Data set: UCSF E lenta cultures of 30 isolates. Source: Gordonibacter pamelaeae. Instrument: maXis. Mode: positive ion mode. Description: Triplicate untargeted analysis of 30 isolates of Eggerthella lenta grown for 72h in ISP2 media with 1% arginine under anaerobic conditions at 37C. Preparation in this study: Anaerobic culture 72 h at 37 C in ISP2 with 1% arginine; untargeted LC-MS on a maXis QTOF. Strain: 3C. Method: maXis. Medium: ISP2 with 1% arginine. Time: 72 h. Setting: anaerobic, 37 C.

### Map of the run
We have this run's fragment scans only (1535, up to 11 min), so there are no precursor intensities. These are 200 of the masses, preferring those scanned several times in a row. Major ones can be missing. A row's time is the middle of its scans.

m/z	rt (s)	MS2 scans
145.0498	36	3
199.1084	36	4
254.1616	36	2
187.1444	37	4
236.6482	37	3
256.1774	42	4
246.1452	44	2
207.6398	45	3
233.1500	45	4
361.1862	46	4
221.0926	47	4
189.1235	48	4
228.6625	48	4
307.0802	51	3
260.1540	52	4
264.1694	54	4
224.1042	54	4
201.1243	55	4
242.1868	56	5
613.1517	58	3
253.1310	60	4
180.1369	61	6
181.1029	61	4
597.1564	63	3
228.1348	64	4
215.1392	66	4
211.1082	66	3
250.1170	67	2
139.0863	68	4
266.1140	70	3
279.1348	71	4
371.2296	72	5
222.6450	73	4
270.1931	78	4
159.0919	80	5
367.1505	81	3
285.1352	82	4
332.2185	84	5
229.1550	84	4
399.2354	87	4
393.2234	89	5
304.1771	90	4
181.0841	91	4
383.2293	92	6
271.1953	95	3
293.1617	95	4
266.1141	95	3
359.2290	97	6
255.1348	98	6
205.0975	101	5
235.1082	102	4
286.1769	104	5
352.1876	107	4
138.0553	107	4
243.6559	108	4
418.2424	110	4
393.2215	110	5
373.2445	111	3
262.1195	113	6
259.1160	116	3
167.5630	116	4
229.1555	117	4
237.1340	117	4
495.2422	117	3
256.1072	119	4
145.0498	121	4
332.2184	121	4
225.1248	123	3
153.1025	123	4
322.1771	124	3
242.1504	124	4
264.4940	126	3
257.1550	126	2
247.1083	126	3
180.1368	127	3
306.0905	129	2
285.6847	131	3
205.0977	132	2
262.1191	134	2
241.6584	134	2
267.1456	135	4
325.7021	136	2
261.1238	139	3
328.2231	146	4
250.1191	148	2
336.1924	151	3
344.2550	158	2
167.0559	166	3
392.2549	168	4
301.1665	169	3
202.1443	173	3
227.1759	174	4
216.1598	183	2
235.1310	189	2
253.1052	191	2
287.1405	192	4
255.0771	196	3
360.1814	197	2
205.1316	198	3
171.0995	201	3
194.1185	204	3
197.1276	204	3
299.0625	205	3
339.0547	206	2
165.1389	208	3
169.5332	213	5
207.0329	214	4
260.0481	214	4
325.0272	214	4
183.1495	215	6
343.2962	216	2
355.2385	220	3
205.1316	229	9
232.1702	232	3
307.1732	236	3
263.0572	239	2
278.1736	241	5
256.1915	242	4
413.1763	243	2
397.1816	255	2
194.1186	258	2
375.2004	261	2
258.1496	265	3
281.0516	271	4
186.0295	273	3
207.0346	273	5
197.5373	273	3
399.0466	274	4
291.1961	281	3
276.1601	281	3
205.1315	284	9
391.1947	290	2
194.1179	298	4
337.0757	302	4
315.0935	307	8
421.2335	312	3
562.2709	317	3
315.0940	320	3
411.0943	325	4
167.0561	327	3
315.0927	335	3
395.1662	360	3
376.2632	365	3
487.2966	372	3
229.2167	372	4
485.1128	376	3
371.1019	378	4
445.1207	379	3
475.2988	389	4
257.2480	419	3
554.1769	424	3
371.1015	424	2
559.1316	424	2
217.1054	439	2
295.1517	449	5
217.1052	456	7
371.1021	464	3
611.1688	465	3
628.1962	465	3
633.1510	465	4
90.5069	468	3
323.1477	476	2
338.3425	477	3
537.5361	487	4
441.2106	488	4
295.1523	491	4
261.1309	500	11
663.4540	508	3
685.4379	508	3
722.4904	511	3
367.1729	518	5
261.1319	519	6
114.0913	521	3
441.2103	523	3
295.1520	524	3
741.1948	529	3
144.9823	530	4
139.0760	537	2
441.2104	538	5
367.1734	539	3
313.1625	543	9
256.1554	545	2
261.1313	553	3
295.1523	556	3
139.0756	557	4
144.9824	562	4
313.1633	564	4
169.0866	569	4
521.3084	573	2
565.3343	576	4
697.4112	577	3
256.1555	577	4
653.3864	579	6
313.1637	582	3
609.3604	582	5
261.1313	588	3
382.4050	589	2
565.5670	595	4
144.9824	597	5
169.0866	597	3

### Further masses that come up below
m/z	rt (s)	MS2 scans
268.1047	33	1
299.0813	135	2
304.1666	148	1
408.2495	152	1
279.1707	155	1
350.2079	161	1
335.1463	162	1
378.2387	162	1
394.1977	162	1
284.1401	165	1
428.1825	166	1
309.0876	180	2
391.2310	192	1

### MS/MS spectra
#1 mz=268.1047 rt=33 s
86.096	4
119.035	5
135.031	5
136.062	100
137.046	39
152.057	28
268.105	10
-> Likely Adenosine, Nc1ncnc2c1ncn2C1OC(CO)C(O)C1O (C10H13N5O4, [M+H]+). Confidence 0.78.
Chance of each structure for C10H13N5O4 [M+H]+: Adenosine, Nc1ncnc2c1ncn2C1OC(CO)C(O)C1O: 0.78; other: 0.22
Peak formulas, by exact mass: 268.105 C10H14N5O4+ precursor; 152.057 C5H6N5O+; 137.046 C5H5N4O+; 136.062 C5H6N5+ protonated adenine; 135.031 C5H3N4O+

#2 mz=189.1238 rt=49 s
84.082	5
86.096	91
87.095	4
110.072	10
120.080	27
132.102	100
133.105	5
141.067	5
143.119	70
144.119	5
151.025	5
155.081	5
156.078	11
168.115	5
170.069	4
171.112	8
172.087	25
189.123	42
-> [M+H]+ of C8H16N2O3. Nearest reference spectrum Gly-Leu, CC(C)CC(NC(=O)CN)C(=O)O; the fit is partial, so an isomer is as likely.
Peak formulas, by exact mass: 189.123 C8H17N2O3+ precursor; 143.119 C7H15N2O+; 132.102 C6H14NO2+; 86.096 C5H12N+

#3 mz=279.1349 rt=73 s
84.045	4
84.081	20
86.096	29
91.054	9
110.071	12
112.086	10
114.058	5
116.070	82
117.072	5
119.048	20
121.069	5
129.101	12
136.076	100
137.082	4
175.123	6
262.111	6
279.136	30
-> [M+H]+ of C14H18N2O4. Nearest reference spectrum tyrosyl-proline, Oc1ccc(CC(N)C(=O)N2CCCC2C(=O)O)cc1; the fit is partial, so an isomer is as likely.
Peak formulas, by exact mass: 279.136 C14H19N2O4+ precursor; 136.076 C8H10NO+; 116.070 C5H10NO2+; 91.054 C7H7+; 86.096 C5H12N+; 84.081 C5H10N+; 84.045 C4H6NO+

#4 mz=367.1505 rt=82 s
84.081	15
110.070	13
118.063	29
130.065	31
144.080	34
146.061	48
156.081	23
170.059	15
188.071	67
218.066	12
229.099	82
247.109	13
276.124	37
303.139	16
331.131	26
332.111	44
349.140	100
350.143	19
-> [M+H]+ of C17H22N2O7; probably 1-beta-D-Glucopyranosyl-L-tryptophan, NC(Cc1cn(C2OC(CO)C(O)C(O)C2O)c2ccccc12)C(=O)O or a near isomer. Confidence 0.82.
Peak formulas, by exact mass: 349.140 C17H21N2O6+; 331.131 C17H19N2O5+; 276.124 C15H18NO4+; 247.109 C13H15N2O3+; 229.099 C13H13N2O2+; 218.066 C8H12NO6+; 188.071 C11H10NO2+; 170.059 C8H10O4+•; 156.081 C11H10N+; 146.061 C9H8NO+; 144.080 C10H10N+; 130.065 C9H8N+; 84.081 C5H10N+

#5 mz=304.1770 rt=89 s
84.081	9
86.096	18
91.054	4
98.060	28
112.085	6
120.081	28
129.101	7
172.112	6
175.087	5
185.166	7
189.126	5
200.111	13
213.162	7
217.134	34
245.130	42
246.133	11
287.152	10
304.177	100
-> [M+H]+ of C15H21N5O2; probably N=C(N)NCCCC1NC(=O)C(Cc2ccccc2)NC1=O or a near isomer. Confidence 0.73. Likely class: Carboxylic acids and derivatives.
Peak formulas, by exact mass: 304.177 C15H22N5O2+ precursor; 287.152 C15H19N4O2+; 245.130 C14H17N2O2+; 217.134 C13H17N2O+; 189.126 C11H15N3+•; 175.087 C10H11N2O+; 172.112 C12H14N+; 120.081 C8H10N+; 98.060 C5H8NO+; 91.054 C7H7+; 86.096 C5H12N+; 84.081 C5H10N+

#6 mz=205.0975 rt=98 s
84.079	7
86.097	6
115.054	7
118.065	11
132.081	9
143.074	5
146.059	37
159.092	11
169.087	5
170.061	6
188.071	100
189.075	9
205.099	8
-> Tentative: Tryptophan (C11H12N2O2, [M+H]+), NC(Cc1c[nH]c2ccccc12)C(=O)O, or a close isomer. The spectrum does not separate it from O=C(O)CNCc1c[nH]c2ccccc12.
Peak formulas, by exact mass: 205.099 C11H13N2O2+ precursor; 188.071 C11H10NO2+; 170.061 C11H8NO+; 159.092 C10H11N2+; 146.059 C9H8NO+; 132.081 C9H10N+; 118.065 C8H8N+; 115.054 C9H7+

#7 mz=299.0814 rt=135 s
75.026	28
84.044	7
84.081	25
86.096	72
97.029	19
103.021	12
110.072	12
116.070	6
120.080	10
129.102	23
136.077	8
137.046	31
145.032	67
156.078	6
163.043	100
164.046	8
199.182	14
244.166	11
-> Likely 5'-Methylthioinosine, CSCC1OC(n2cnc3c(=O)[nH]cnc32)C(O)C1O (C11H14N4O4S, [M+H]+). Confidence 0.75.
Chance of each structure for C11H14N4O4S [M+H]+: 5'-Methylthioinosine, CSCC1OC(n2cnc3c(=O)[nH]cnc32)C(O)C1O: 0.75; other: 0.25
Peak formulas, by exact mass: 163.043 C6H11O3S+ (piece *C1OC(CSC)C(O)C1O); 145.032 C6H9O2S+; 137.046 C5H5N4O+ (piece *n1cnc2c(=O)[nH]cnc21); 136.077 C8H10NO+; 120.080 C8H10N+; 116.070 C5H10NO2+; 110.072 C5H8N3+; 103.021 C4H7OS+; 97.029 C5H5O2+; 86.096 C5H12N+; 84.081 C5H10N+; 84.044 C4H6NO+; 75.026 C3H7S+

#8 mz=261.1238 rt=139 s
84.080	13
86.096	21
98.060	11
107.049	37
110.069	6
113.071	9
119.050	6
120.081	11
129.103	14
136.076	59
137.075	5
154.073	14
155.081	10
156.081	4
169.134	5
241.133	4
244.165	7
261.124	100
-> cyclo(tyrosyl-prolyl), O=C1NC(Cc2ccc(O)cc2)C(=O)N2CCCC12 or a close isomer (C14H16N2O3, [M+H]+). Confidence 0.93.
Peak formulas, by exact mass: 261.124 C14H17N2O3+ precursor; 156.081 C11H10N+; 155.081 C7H11N2O2+; 154.073 C7H10N2O2+•; 136.076 C8H10NO+; 129.103 C6H13N2O+; 120.081 C8H10N+; 119.050 C8H7O+; 113.071 C5H9N2O+; 107.049 C7H7O+; 98.060 C5H8NO+; 86.096 C5H12N+; 84.080 C5H10N+

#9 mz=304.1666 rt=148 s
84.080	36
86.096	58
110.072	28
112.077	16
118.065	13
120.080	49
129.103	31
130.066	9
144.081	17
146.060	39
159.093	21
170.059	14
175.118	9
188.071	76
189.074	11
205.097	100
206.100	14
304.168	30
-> [M+H]+ of C16H21N3O3; a weak lead is Val-trp, CC(C)C(N)C(=O)NC(Cc1c[nH]c2ccccc12)C(=O)O or something close to it. Confidence 0.58. Likely class: Carboxylic acids and derivatives.
Peak formulas, by exact mass: 304.168 C16H22N3O3+ precursor; 205.097 C11H13N2O2+; 188.071 C11H10NO2+; 146.060 C9H8NO+; 144.081 C10H10N+; 129.103 C6H13N2O+; 120.080 C8H10N+; 118.065 C8H8N+; 110.072 C5H8N3+; 86.096 C5H12N+; 84.080 C5H10N+

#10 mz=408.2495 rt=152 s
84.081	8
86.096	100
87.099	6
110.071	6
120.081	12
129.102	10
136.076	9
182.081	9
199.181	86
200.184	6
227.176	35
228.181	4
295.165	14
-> [M+H]+ of C21H33N3O5; probably Leu-Leu-Tyr, CC(C)CC(N)C(=O)NC(CC(C)C)C(=O)NC(Cc1ccc(O)cc1)C(=O)O or a near isomer. Confidence 0.88.
Chance of each structure for C21H33N3O5 [M+H]+: Leu-Leu-Tyr, CC(C)CC(N)C(=O)NC(CC(C)C)C(=O)NC(Cc1ccc(O)cc1)C(=O)O: 0.07; Leu-Ile-Tyr, CCC(C)C(NC(=O)C(N)CC(C)C)C(=O)NC(Cc1ccc(O)cc1)C(=O)O: 0.05; Ile-Leu-Tyr, CCC(C)C(N)C(=O)NC(CC(C)C)C(=O)NC(Cc1ccc(O)cc1)C(=O)O: 0.03; other: 0.85
Peak formulas, by exact mass: 295.165 C15H23N2O4+; 227.176 C12H23N2O2+; 199.181 C11H23N2O+; 182.081 C9H12NO3+; 136.076 C8H10NO+; 129.102 C6H13N2O+; 120.081 C8H10N+; 110.071 C5H8N3+; 86.096 C5H12N+; 84.081 C5H10N+

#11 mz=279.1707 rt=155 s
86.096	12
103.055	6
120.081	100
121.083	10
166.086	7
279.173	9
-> [M+H]+ of C15H22N2O3; a weak lead is H-Phe-Leu-OH, CC(C)CC(NC(=O)C(N)Cc1ccccc1)C(=O)O or something close to it. Confidence 0.55. Likely class: Carboxylic acids and derivatives.
Peak formulas, by exact mass: 279.173 C15H23N2O3+ precursor; 166.086 C9H12NO2+; 120.081 C8H10N+; 86.096 C5H12N+

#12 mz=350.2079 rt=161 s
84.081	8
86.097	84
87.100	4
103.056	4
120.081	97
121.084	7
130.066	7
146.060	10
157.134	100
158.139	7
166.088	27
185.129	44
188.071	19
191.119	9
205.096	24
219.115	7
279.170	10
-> [M+H]+ of C18H27N3O4; a weak lead is Ala-Leu-Phe, CC(C)CC(NC(=O)C(C)N)C(=O)NC(Cc1ccccc1)C(=O)O or something close to it. Confidence 0.53. Likely class: Polypeptides.
Chance of each structure for C18H27N3O4 [M+H]+: Ala-Leu-Phe, CC(C)CC(NC(=O)C(C)N)C(=O)NC(Cc1ccccc1)C(=O)O: 0.40; Ala-Ile-Phe, CCC(C)C(NC(=O)C(C)N)C(=O)NC(Cc1ccccc1)C(=O)O: 0.04; Ala-Phe-Leu, CC(C)CC(NC(=O)C(Cc1ccccc1)NC(=O)C(C)N)C(=O)O: 0.03; other: 0.53
Peak formulas, by exact mass: 279.170 C15H23N2O3+; 205.096 C11H13N2O2+; 191.119 C11H15N2O+; 188.071 C11H10NO2+; 185.129 C9H17N2O2+; 166.088 C9H12NO2+; 157.134 C8H17N2O+; 146.060 C9H8NO+; 130.066 C9H8N+; 120.081 C8H10N+; 86.097 C5H12N+; 84.081 C5H10N+

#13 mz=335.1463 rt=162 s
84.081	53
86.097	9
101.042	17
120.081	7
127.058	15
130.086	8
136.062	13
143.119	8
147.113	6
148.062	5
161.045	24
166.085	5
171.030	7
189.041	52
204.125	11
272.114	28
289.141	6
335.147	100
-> [M+H]+ of C14H26N2O3S2; best candidate, uncertain: Lipoyllysine, NC(CCCCNC(=O)CCCCC1CCSS1)C(=O)O. Confidence 0.57. Likely class: Dithiolanes.
Chance of each structure for C14H26N2O3S2 [M+H]+: Lipoyllysine, NC(CCCCNC(=O)CCCCC1CCSS1)C(=O)O: 0.57; other: 0.43
Peak formulas, by exact mass: 335.147 C14H27N2O3S2+ precursor; 289.141 C13H25N2OS2+; 272.114 C13H22NOS2+; 204.125 C12H16N2O+•; 189.041 C8H13OS2+; 171.030 C8H11S2+; 161.045 C7H13S2+; 147.113 C6H15N2O2+; 130.086 C6H12NO2+; 127.058 C7H11S+; 120.081 C8H10N+; 101.042 C5H9S+; 86.097 C5H12N+; 84.081 C5H10N+

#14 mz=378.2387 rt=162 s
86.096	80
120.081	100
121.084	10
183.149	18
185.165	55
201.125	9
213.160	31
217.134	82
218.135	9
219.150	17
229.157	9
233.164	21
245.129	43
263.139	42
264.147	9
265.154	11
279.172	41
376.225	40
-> [M+H]+ of C20H31N3O4; a weak lead is Val-Leu-Phe, CC(C)CC(NC(=O)C(N)C(C)C)C(=O)NC(Cc1ccccc1)C(=O)O or something close to it. Confidence 0.51.
Peak formulas, by exact mass: 279.172 C15H23N2O3+; 265.154 C14H21N2O3+; 263.139 C14H19N2O3+; 245.129 C14H17N2O2+; 233.164 C14H21N2O+; 219.150 C13H19N2O+; 217.134 C13H17N2O+; 213.160 C11H21N2O2+; 201.125 C9H17N2O3+; 185.165 C10H21N2O+; 183.149 C10H19N2O+; 120.081 C8H10N+; 86.096 C5H12N+

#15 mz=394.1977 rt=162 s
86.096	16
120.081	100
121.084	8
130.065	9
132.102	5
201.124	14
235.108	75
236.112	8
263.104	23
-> [M+H]+ of C19H27N3O6; a weak lead is Leu-Phe-Asp, CC(C)CC(N)C(=O)NC(Cc1ccccc1)C(=O)NC(CC(=O)O)C(=O)O or something close to it. Confidence 0.51.
Peak formulas, by exact mass: 263.104 C13H15N2O4+; 235.108 C12H15N2O3+; 201.124 C9H17N2O3+; 132.102 C6H14NO2+; 130.065 C9H8N+; 120.081 C8H10N+; 86.096 C5H12N+

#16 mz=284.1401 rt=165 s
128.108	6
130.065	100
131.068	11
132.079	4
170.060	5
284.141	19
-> Neutral formula C16H17N3O2 ([M+H]+); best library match cyclo(L-Trp-L-Pro), SMILES O=C1NC(Cc2c[nH]c3ccccc23)C(=O)N2CCCC12.
Peak formulas, by exact mass: 284.141 C16H18N3O2+ precursor; 170.060 C11H8NO+; 130.065 C9H8N+ indolylmethyl (quinolinium)

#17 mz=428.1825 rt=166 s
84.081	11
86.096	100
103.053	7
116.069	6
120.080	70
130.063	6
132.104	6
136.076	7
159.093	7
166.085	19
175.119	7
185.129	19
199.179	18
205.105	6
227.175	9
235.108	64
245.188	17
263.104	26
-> [M+H]+ of C22H25N3O6; a weak lead is Asp-Phe-Phe, NC(CC(=O)O)C(=O)NC(Cc1ccccc1)C(=O)NC(Cc1ccccc1)C(=O)O or something close to it. Confidence 0.51.
Peak formulas, by exact mass: 263.104 C13H15N2O4+; 235.108 C12H15N2O3+; 185.129 C9H17N2O2+; 136.076 C8H10NO+; 120.080 C8H10N+; 86.096 C5H12N+; 84.081 C5H10N+

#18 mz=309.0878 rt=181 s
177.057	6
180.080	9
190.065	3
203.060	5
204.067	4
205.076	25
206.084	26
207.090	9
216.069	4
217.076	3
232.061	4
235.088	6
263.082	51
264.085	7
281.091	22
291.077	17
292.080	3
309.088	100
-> [M+H]+ of C17H12N2O4; best candidate, uncertain: Flazin, O=C(O)c1cc2c([nH]c3ccccc32)c(-c2ccc(CO)o2)n1. Confidence 0.52.
Chance of each structure for C17H12N2O4 [M+H]+: Flazin, O=C(O)c1cc2c([nH]c3ccccc32)c(-c2ccc(CO)o2)n1: 0.52; O=C1c2ncccc2-c2[nH]c(=O)c3cc(CO)c(CO)cc3c21: 0.03; other: 0.45
Peak formulas, by exact mass: 309.088 C17H13N2O4+ precursor; 291.077 C17H11N2O3+; 263.082 C16H11N2O2+; 235.088 C15H11N2O+; 232.061 C12H10NO4+; 217.076 C15H9N2+; 206.084 C14H10N2+•; 205.076 C14H9N2+; 204.067 C11H10NO3+; 190.065 C14H8N+; 180.080 C13H10N+; 177.057 C13H7N+•

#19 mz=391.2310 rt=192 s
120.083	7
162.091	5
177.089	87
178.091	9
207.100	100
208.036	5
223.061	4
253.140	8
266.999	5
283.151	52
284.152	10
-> Likely Hexa(methoxymethyl)melamine, COCN(COC)c1nc(N(COC)COC)nc(N(COC)COC)n1 (C15H30N6O6, [M+H]+). Confidence 0.88. Likely class: Organonitrogen compounds.
Chance of each structure for C15H30N6O6 [M+H]+: Hexa(methoxymethyl)melamine, COCN(COC)c1nc(N(COC)COC)nc(N(COC)COC)n1: 0.88; other: 0.12
Peak formulas, by exact mass: 253.140 C9H21N2O6+; 208.036 C8H6N3O4+; 207.100 C8H11N6O+; 177.089 C7H9N6+

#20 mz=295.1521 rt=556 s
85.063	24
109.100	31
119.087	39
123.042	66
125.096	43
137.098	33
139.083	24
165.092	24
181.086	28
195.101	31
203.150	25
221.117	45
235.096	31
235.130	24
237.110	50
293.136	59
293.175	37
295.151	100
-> [M+H]+ of C12H18N6O3; a weak lead is Puromycin aminonucleoside, CN(C)c1ncnc2c1ncn2C1OC(CO)C(N)C1O or something close to it. This spectrum alone may not be enough to confirm it. Confidence 0.50.
Chance of each structure for C12H18N6O3 [M+H]+: Puromycin aminonucleoside, CN(C)c1ncnc2c1ncn2C1OC(CO)C(N)C1O: 0.44; CN(C)c1ncnc2c1ncn2C1OC(CO)C(O)C1N: 0.03; other: 0.53
Peak formulas, by exact mass: 295.151 C12H19N6O3+ precursor; 237.110 C9H13N6O2+; 235.130 C10H15N6O+; 235.096 C11H13N3O3+•; 221.117 C11H15N3O2+•; 125.096 C8H13O+

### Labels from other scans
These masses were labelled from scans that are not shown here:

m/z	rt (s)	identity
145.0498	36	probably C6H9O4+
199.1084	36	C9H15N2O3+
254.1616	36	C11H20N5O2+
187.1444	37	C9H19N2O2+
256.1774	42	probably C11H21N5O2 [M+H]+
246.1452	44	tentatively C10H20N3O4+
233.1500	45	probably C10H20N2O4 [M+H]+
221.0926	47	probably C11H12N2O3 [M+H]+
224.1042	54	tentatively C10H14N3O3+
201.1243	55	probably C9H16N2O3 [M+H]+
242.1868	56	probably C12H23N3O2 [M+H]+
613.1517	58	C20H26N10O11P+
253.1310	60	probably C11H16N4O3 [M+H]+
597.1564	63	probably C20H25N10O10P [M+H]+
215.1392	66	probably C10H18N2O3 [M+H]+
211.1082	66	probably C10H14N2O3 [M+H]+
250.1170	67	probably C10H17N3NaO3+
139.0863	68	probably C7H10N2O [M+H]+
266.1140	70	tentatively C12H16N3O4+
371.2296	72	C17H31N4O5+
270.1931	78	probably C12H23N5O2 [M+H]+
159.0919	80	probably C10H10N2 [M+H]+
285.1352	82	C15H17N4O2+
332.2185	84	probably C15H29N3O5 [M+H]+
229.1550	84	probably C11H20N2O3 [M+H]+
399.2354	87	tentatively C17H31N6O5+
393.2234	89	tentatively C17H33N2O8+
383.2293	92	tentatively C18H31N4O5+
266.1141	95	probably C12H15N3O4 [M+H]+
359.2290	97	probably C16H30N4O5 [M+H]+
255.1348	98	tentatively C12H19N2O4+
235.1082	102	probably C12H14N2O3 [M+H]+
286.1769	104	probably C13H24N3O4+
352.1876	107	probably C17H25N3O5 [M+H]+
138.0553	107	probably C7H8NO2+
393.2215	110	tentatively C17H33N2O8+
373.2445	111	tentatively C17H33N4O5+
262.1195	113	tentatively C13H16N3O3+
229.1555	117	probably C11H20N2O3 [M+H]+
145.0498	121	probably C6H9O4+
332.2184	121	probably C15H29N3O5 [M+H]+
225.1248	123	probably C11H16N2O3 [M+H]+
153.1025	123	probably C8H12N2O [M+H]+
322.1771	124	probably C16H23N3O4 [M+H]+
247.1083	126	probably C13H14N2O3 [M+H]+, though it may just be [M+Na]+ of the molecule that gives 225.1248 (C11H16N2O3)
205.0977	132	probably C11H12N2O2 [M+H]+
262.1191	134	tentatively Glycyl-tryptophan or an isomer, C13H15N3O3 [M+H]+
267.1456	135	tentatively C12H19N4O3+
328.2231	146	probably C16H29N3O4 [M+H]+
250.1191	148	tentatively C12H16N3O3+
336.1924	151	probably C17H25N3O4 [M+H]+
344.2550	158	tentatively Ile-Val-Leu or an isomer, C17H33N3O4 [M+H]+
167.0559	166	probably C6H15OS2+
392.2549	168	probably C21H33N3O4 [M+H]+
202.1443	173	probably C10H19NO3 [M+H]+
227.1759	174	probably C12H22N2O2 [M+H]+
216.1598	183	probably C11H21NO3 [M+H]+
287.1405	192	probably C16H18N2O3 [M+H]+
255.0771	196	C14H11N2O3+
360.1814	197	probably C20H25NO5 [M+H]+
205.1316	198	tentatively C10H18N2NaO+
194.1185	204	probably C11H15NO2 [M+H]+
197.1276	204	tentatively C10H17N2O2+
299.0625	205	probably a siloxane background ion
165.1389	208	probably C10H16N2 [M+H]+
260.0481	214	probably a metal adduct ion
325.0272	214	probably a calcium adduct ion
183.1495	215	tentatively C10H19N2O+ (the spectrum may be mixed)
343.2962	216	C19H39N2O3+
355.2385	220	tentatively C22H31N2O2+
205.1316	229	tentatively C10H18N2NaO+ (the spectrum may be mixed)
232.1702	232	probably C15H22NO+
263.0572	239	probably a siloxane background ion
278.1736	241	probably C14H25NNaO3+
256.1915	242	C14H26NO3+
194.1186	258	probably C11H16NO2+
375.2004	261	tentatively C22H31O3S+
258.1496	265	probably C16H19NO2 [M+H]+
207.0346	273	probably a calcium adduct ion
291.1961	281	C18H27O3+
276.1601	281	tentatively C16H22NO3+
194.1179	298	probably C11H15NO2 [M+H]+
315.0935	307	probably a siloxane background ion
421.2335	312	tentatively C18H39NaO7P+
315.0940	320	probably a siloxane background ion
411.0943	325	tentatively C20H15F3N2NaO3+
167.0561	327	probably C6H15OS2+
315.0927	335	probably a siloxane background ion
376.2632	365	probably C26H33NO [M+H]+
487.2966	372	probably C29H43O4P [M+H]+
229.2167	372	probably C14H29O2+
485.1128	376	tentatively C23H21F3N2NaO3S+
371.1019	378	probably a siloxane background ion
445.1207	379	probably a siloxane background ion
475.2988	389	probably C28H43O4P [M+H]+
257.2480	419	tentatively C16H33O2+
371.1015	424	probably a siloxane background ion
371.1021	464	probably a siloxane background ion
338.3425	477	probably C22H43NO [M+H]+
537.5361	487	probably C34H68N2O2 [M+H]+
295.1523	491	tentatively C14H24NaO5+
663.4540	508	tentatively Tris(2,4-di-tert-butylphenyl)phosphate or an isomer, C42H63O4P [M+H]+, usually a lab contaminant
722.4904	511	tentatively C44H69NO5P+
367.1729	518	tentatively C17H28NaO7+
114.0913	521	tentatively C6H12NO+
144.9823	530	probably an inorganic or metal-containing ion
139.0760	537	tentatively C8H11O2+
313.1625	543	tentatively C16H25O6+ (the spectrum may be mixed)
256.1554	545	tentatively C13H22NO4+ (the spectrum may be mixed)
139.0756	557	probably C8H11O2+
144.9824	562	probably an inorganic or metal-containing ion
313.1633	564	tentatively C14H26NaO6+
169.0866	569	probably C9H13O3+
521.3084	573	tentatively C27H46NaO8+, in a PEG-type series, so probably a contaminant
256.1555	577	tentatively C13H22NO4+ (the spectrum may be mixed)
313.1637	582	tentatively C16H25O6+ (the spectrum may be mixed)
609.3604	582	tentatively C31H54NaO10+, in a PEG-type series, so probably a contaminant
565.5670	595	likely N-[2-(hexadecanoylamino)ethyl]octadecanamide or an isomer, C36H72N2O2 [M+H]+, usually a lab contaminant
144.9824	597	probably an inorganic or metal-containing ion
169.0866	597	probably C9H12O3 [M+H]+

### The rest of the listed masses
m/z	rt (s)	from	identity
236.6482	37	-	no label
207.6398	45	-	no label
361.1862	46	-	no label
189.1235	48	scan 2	tentatively Gly-Leu or an isomer, C8H16N2O3 [M+H]+
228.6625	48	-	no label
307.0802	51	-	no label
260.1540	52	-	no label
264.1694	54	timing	probably [M+Na]+ of the molecule that gives 242.1868 (C12H23N3O2)
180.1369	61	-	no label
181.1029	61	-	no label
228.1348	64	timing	probably [M+NH4]+ of the molecule that gives 211.1082 (C10H14N2O3)
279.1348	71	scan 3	tentatively tyrosyl-proline or an isomer, C14H18N2O4 [M+H]+
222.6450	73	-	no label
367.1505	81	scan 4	likely 1-beta-D-Glucopyranosyl-L-tryptophan or an isomer, C17H22N2O7 [M+H]+
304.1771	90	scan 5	likely N=C(N)NCCCC1NC(=O)C(Cc2ccccc2)NC1=O or an isomer, C15H21N5O2 [M+H]+
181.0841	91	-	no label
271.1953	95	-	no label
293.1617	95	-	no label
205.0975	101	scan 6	tentatively Tryptophan or an isomer, C11H12N2O2 [M+H]+
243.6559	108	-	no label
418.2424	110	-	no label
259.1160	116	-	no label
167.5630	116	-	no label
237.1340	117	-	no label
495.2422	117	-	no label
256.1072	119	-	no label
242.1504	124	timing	probably [M+NH4]+ of the molecule that gives 225.1248 (C11H16N2O3)
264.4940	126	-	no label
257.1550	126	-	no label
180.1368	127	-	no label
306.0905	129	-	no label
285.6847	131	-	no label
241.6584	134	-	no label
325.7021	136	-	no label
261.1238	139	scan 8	cyclo(tyrosyl-prolyl) or an isomer, C14H16N2O3 [M+H]+
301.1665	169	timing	probably [M+NH4]+ of the molecule that gives 284.1401 (putatively cyclo(L-Trp-L-Pro))
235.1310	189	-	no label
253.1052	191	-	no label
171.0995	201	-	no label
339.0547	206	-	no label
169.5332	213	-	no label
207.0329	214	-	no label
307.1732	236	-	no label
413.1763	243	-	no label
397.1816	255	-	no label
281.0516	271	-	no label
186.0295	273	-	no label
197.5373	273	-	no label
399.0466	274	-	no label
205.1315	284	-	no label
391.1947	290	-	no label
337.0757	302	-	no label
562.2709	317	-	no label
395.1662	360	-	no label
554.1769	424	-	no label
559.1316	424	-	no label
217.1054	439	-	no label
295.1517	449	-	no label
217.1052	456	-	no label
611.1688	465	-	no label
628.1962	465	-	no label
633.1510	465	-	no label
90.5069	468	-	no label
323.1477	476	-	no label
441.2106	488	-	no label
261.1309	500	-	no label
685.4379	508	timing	probably [M+Na]+ of the molecule that gives 663.4540 (tentatively Tris(2,4-di-tert-butylphenyl)phosphate or an isomer), usually a lab contaminant
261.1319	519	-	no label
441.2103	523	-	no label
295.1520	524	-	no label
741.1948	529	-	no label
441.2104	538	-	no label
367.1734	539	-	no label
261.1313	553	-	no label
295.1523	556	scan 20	tentatively Puromycin aminonucleoside or an isomer, C12H18N6O3 [M+H]+
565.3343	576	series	probably an ethoxylated polymer, one of a series 44.026 Da apart in neutral mass
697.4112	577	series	probably an ethoxylated polymer, one of a series 44.026 Da apart in neutral mass
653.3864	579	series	probably an ethoxylated polymer, one of a series 44.026 Da apart in neutral mass
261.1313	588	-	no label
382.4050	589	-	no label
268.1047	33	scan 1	likely Adenosine, C10H13N5O4 [M+H]+
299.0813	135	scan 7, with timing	likely 5'-Methylthioinosine, C11H14N4O4S [M+H]+, though it may just be [M+K]+ of the molecule that gives 261.1238 (cyclo(tyrosyl-prolyl) or an isomer)
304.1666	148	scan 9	tentatively Val-trp or an isomer, C16H21N3O3 [M+H]+
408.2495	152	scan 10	likely Leu-Leu-Tyr or an isomer, C21H33N3O5 [M+H]+
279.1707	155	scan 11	tentatively H-Phe-Leu-OH or an isomer, C15H22N2O3 [M+H]+
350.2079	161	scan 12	tentatively Ala-Leu-Phe or an isomer, C18H27N3O4 [M+H]+
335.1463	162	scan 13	tentatively Lipoyllysine, C14H26N2O3S2 [M+H]+
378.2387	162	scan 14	tentatively Val-Leu-Phe or an isomer, C20H31N3O4 [M+H]+
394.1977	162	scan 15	tentatively Leu-Phe-Asp or an isomer, C19H27N3O6 [M+H]+
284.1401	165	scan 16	putatively cyclo(L-Trp-L-Pro), C16H17N3O2 [M+H]+
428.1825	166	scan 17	tentatively Asp-Phe-Phe or an isomer, C22H25N3O6 [M+H]+
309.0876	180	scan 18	tentatively Flazin, C17H12N2O4 [M+H]+
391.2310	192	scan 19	likely Hexa(methoxymethyl)melamine, C15H30N6O6 [M+H]+, usually a lab contaminant

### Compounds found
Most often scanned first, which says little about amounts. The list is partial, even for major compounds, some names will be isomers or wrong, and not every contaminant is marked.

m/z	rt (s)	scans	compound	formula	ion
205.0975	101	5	tentatively Tryptophan or an isomer	C11H12N2O2	[M+H]+
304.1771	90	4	likely N=C(N)NCCCC1NC(=O)C(Cc2ccccc2)NC1=O or an isomer	C15H21N5O2	[M+H]+
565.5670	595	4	likely N-[2-(hexadecanoylamino)ethyl]octadecanamide or an isomer, usually a lab contaminant	C36H72N2O2	[M+H]+
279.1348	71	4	tentatively tyrosyl-proline or an isomer	C14H18N2O4	[M+H]+
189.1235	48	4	tentatively Gly-Leu or an isomer	C8H16N2O3	[M+H]+
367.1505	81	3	likely 1-beta-D-Glucopyranosyl-L-tryptophan or an isomer	C17H22N2O7	[M+H]+
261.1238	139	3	cyclo(tyrosyl-prolyl) or an isomer	C14H16N2O3	[M+H]+
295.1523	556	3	tentatively Puromycin aminonucleoside or an isomer	C12H18N6O3	[M+H]+
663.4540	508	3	tentatively Tris(2,4-di-tert-butylphenyl)phosphate or an isomer, usually a lab contaminant	C42H63O4P	[M+H]+
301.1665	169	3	putatively cyclo(L-Trp-L-Pro)	C16H17N3O2	probably [M+NH4]+
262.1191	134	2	tentatively Glycyl-tryptophan or an isomer	C13H15N3O3	[M+H]+
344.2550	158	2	tentatively Ile-Val-Leu or an isomer	C17H33N3O4	[M+H]+
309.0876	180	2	tentatively Flazin	C17H12N2O4	[M+H]+
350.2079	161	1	tentatively Ala-Leu-Phe or an isomer	C18H27N3O4	[M+H]+
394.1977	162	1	tentatively Leu-Phe-Asp or an isomer	C19H27N3O6	[M+H]+
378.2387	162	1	tentatively Val-Leu-Phe or an isomer	C20H31N3O4	[M+H]+
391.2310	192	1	likely Hexa(methoxymethyl)melamine, usually a lab contaminant	C15H30N6O6	[M+H]+
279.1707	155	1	tentatively H-Phe-Leu-OH or an isomer	C15H22N2O3	[M+H]+
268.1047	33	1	likely Adenosine	C10H13N5O4	[M+H]+
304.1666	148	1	tentatively Val-trp or an isomer	C16H21N3O3	[M+H]+
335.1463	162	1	tentatively Lipoyllysine	C14H26N2O3S2	[M+H]+
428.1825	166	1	tentatively Asp-Phe-Phe or an isomer	C22H25N3O6	[M+H]+
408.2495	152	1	likely Leu-Leu-Tyr or an isomer	C21H33N3O5	[M+H]+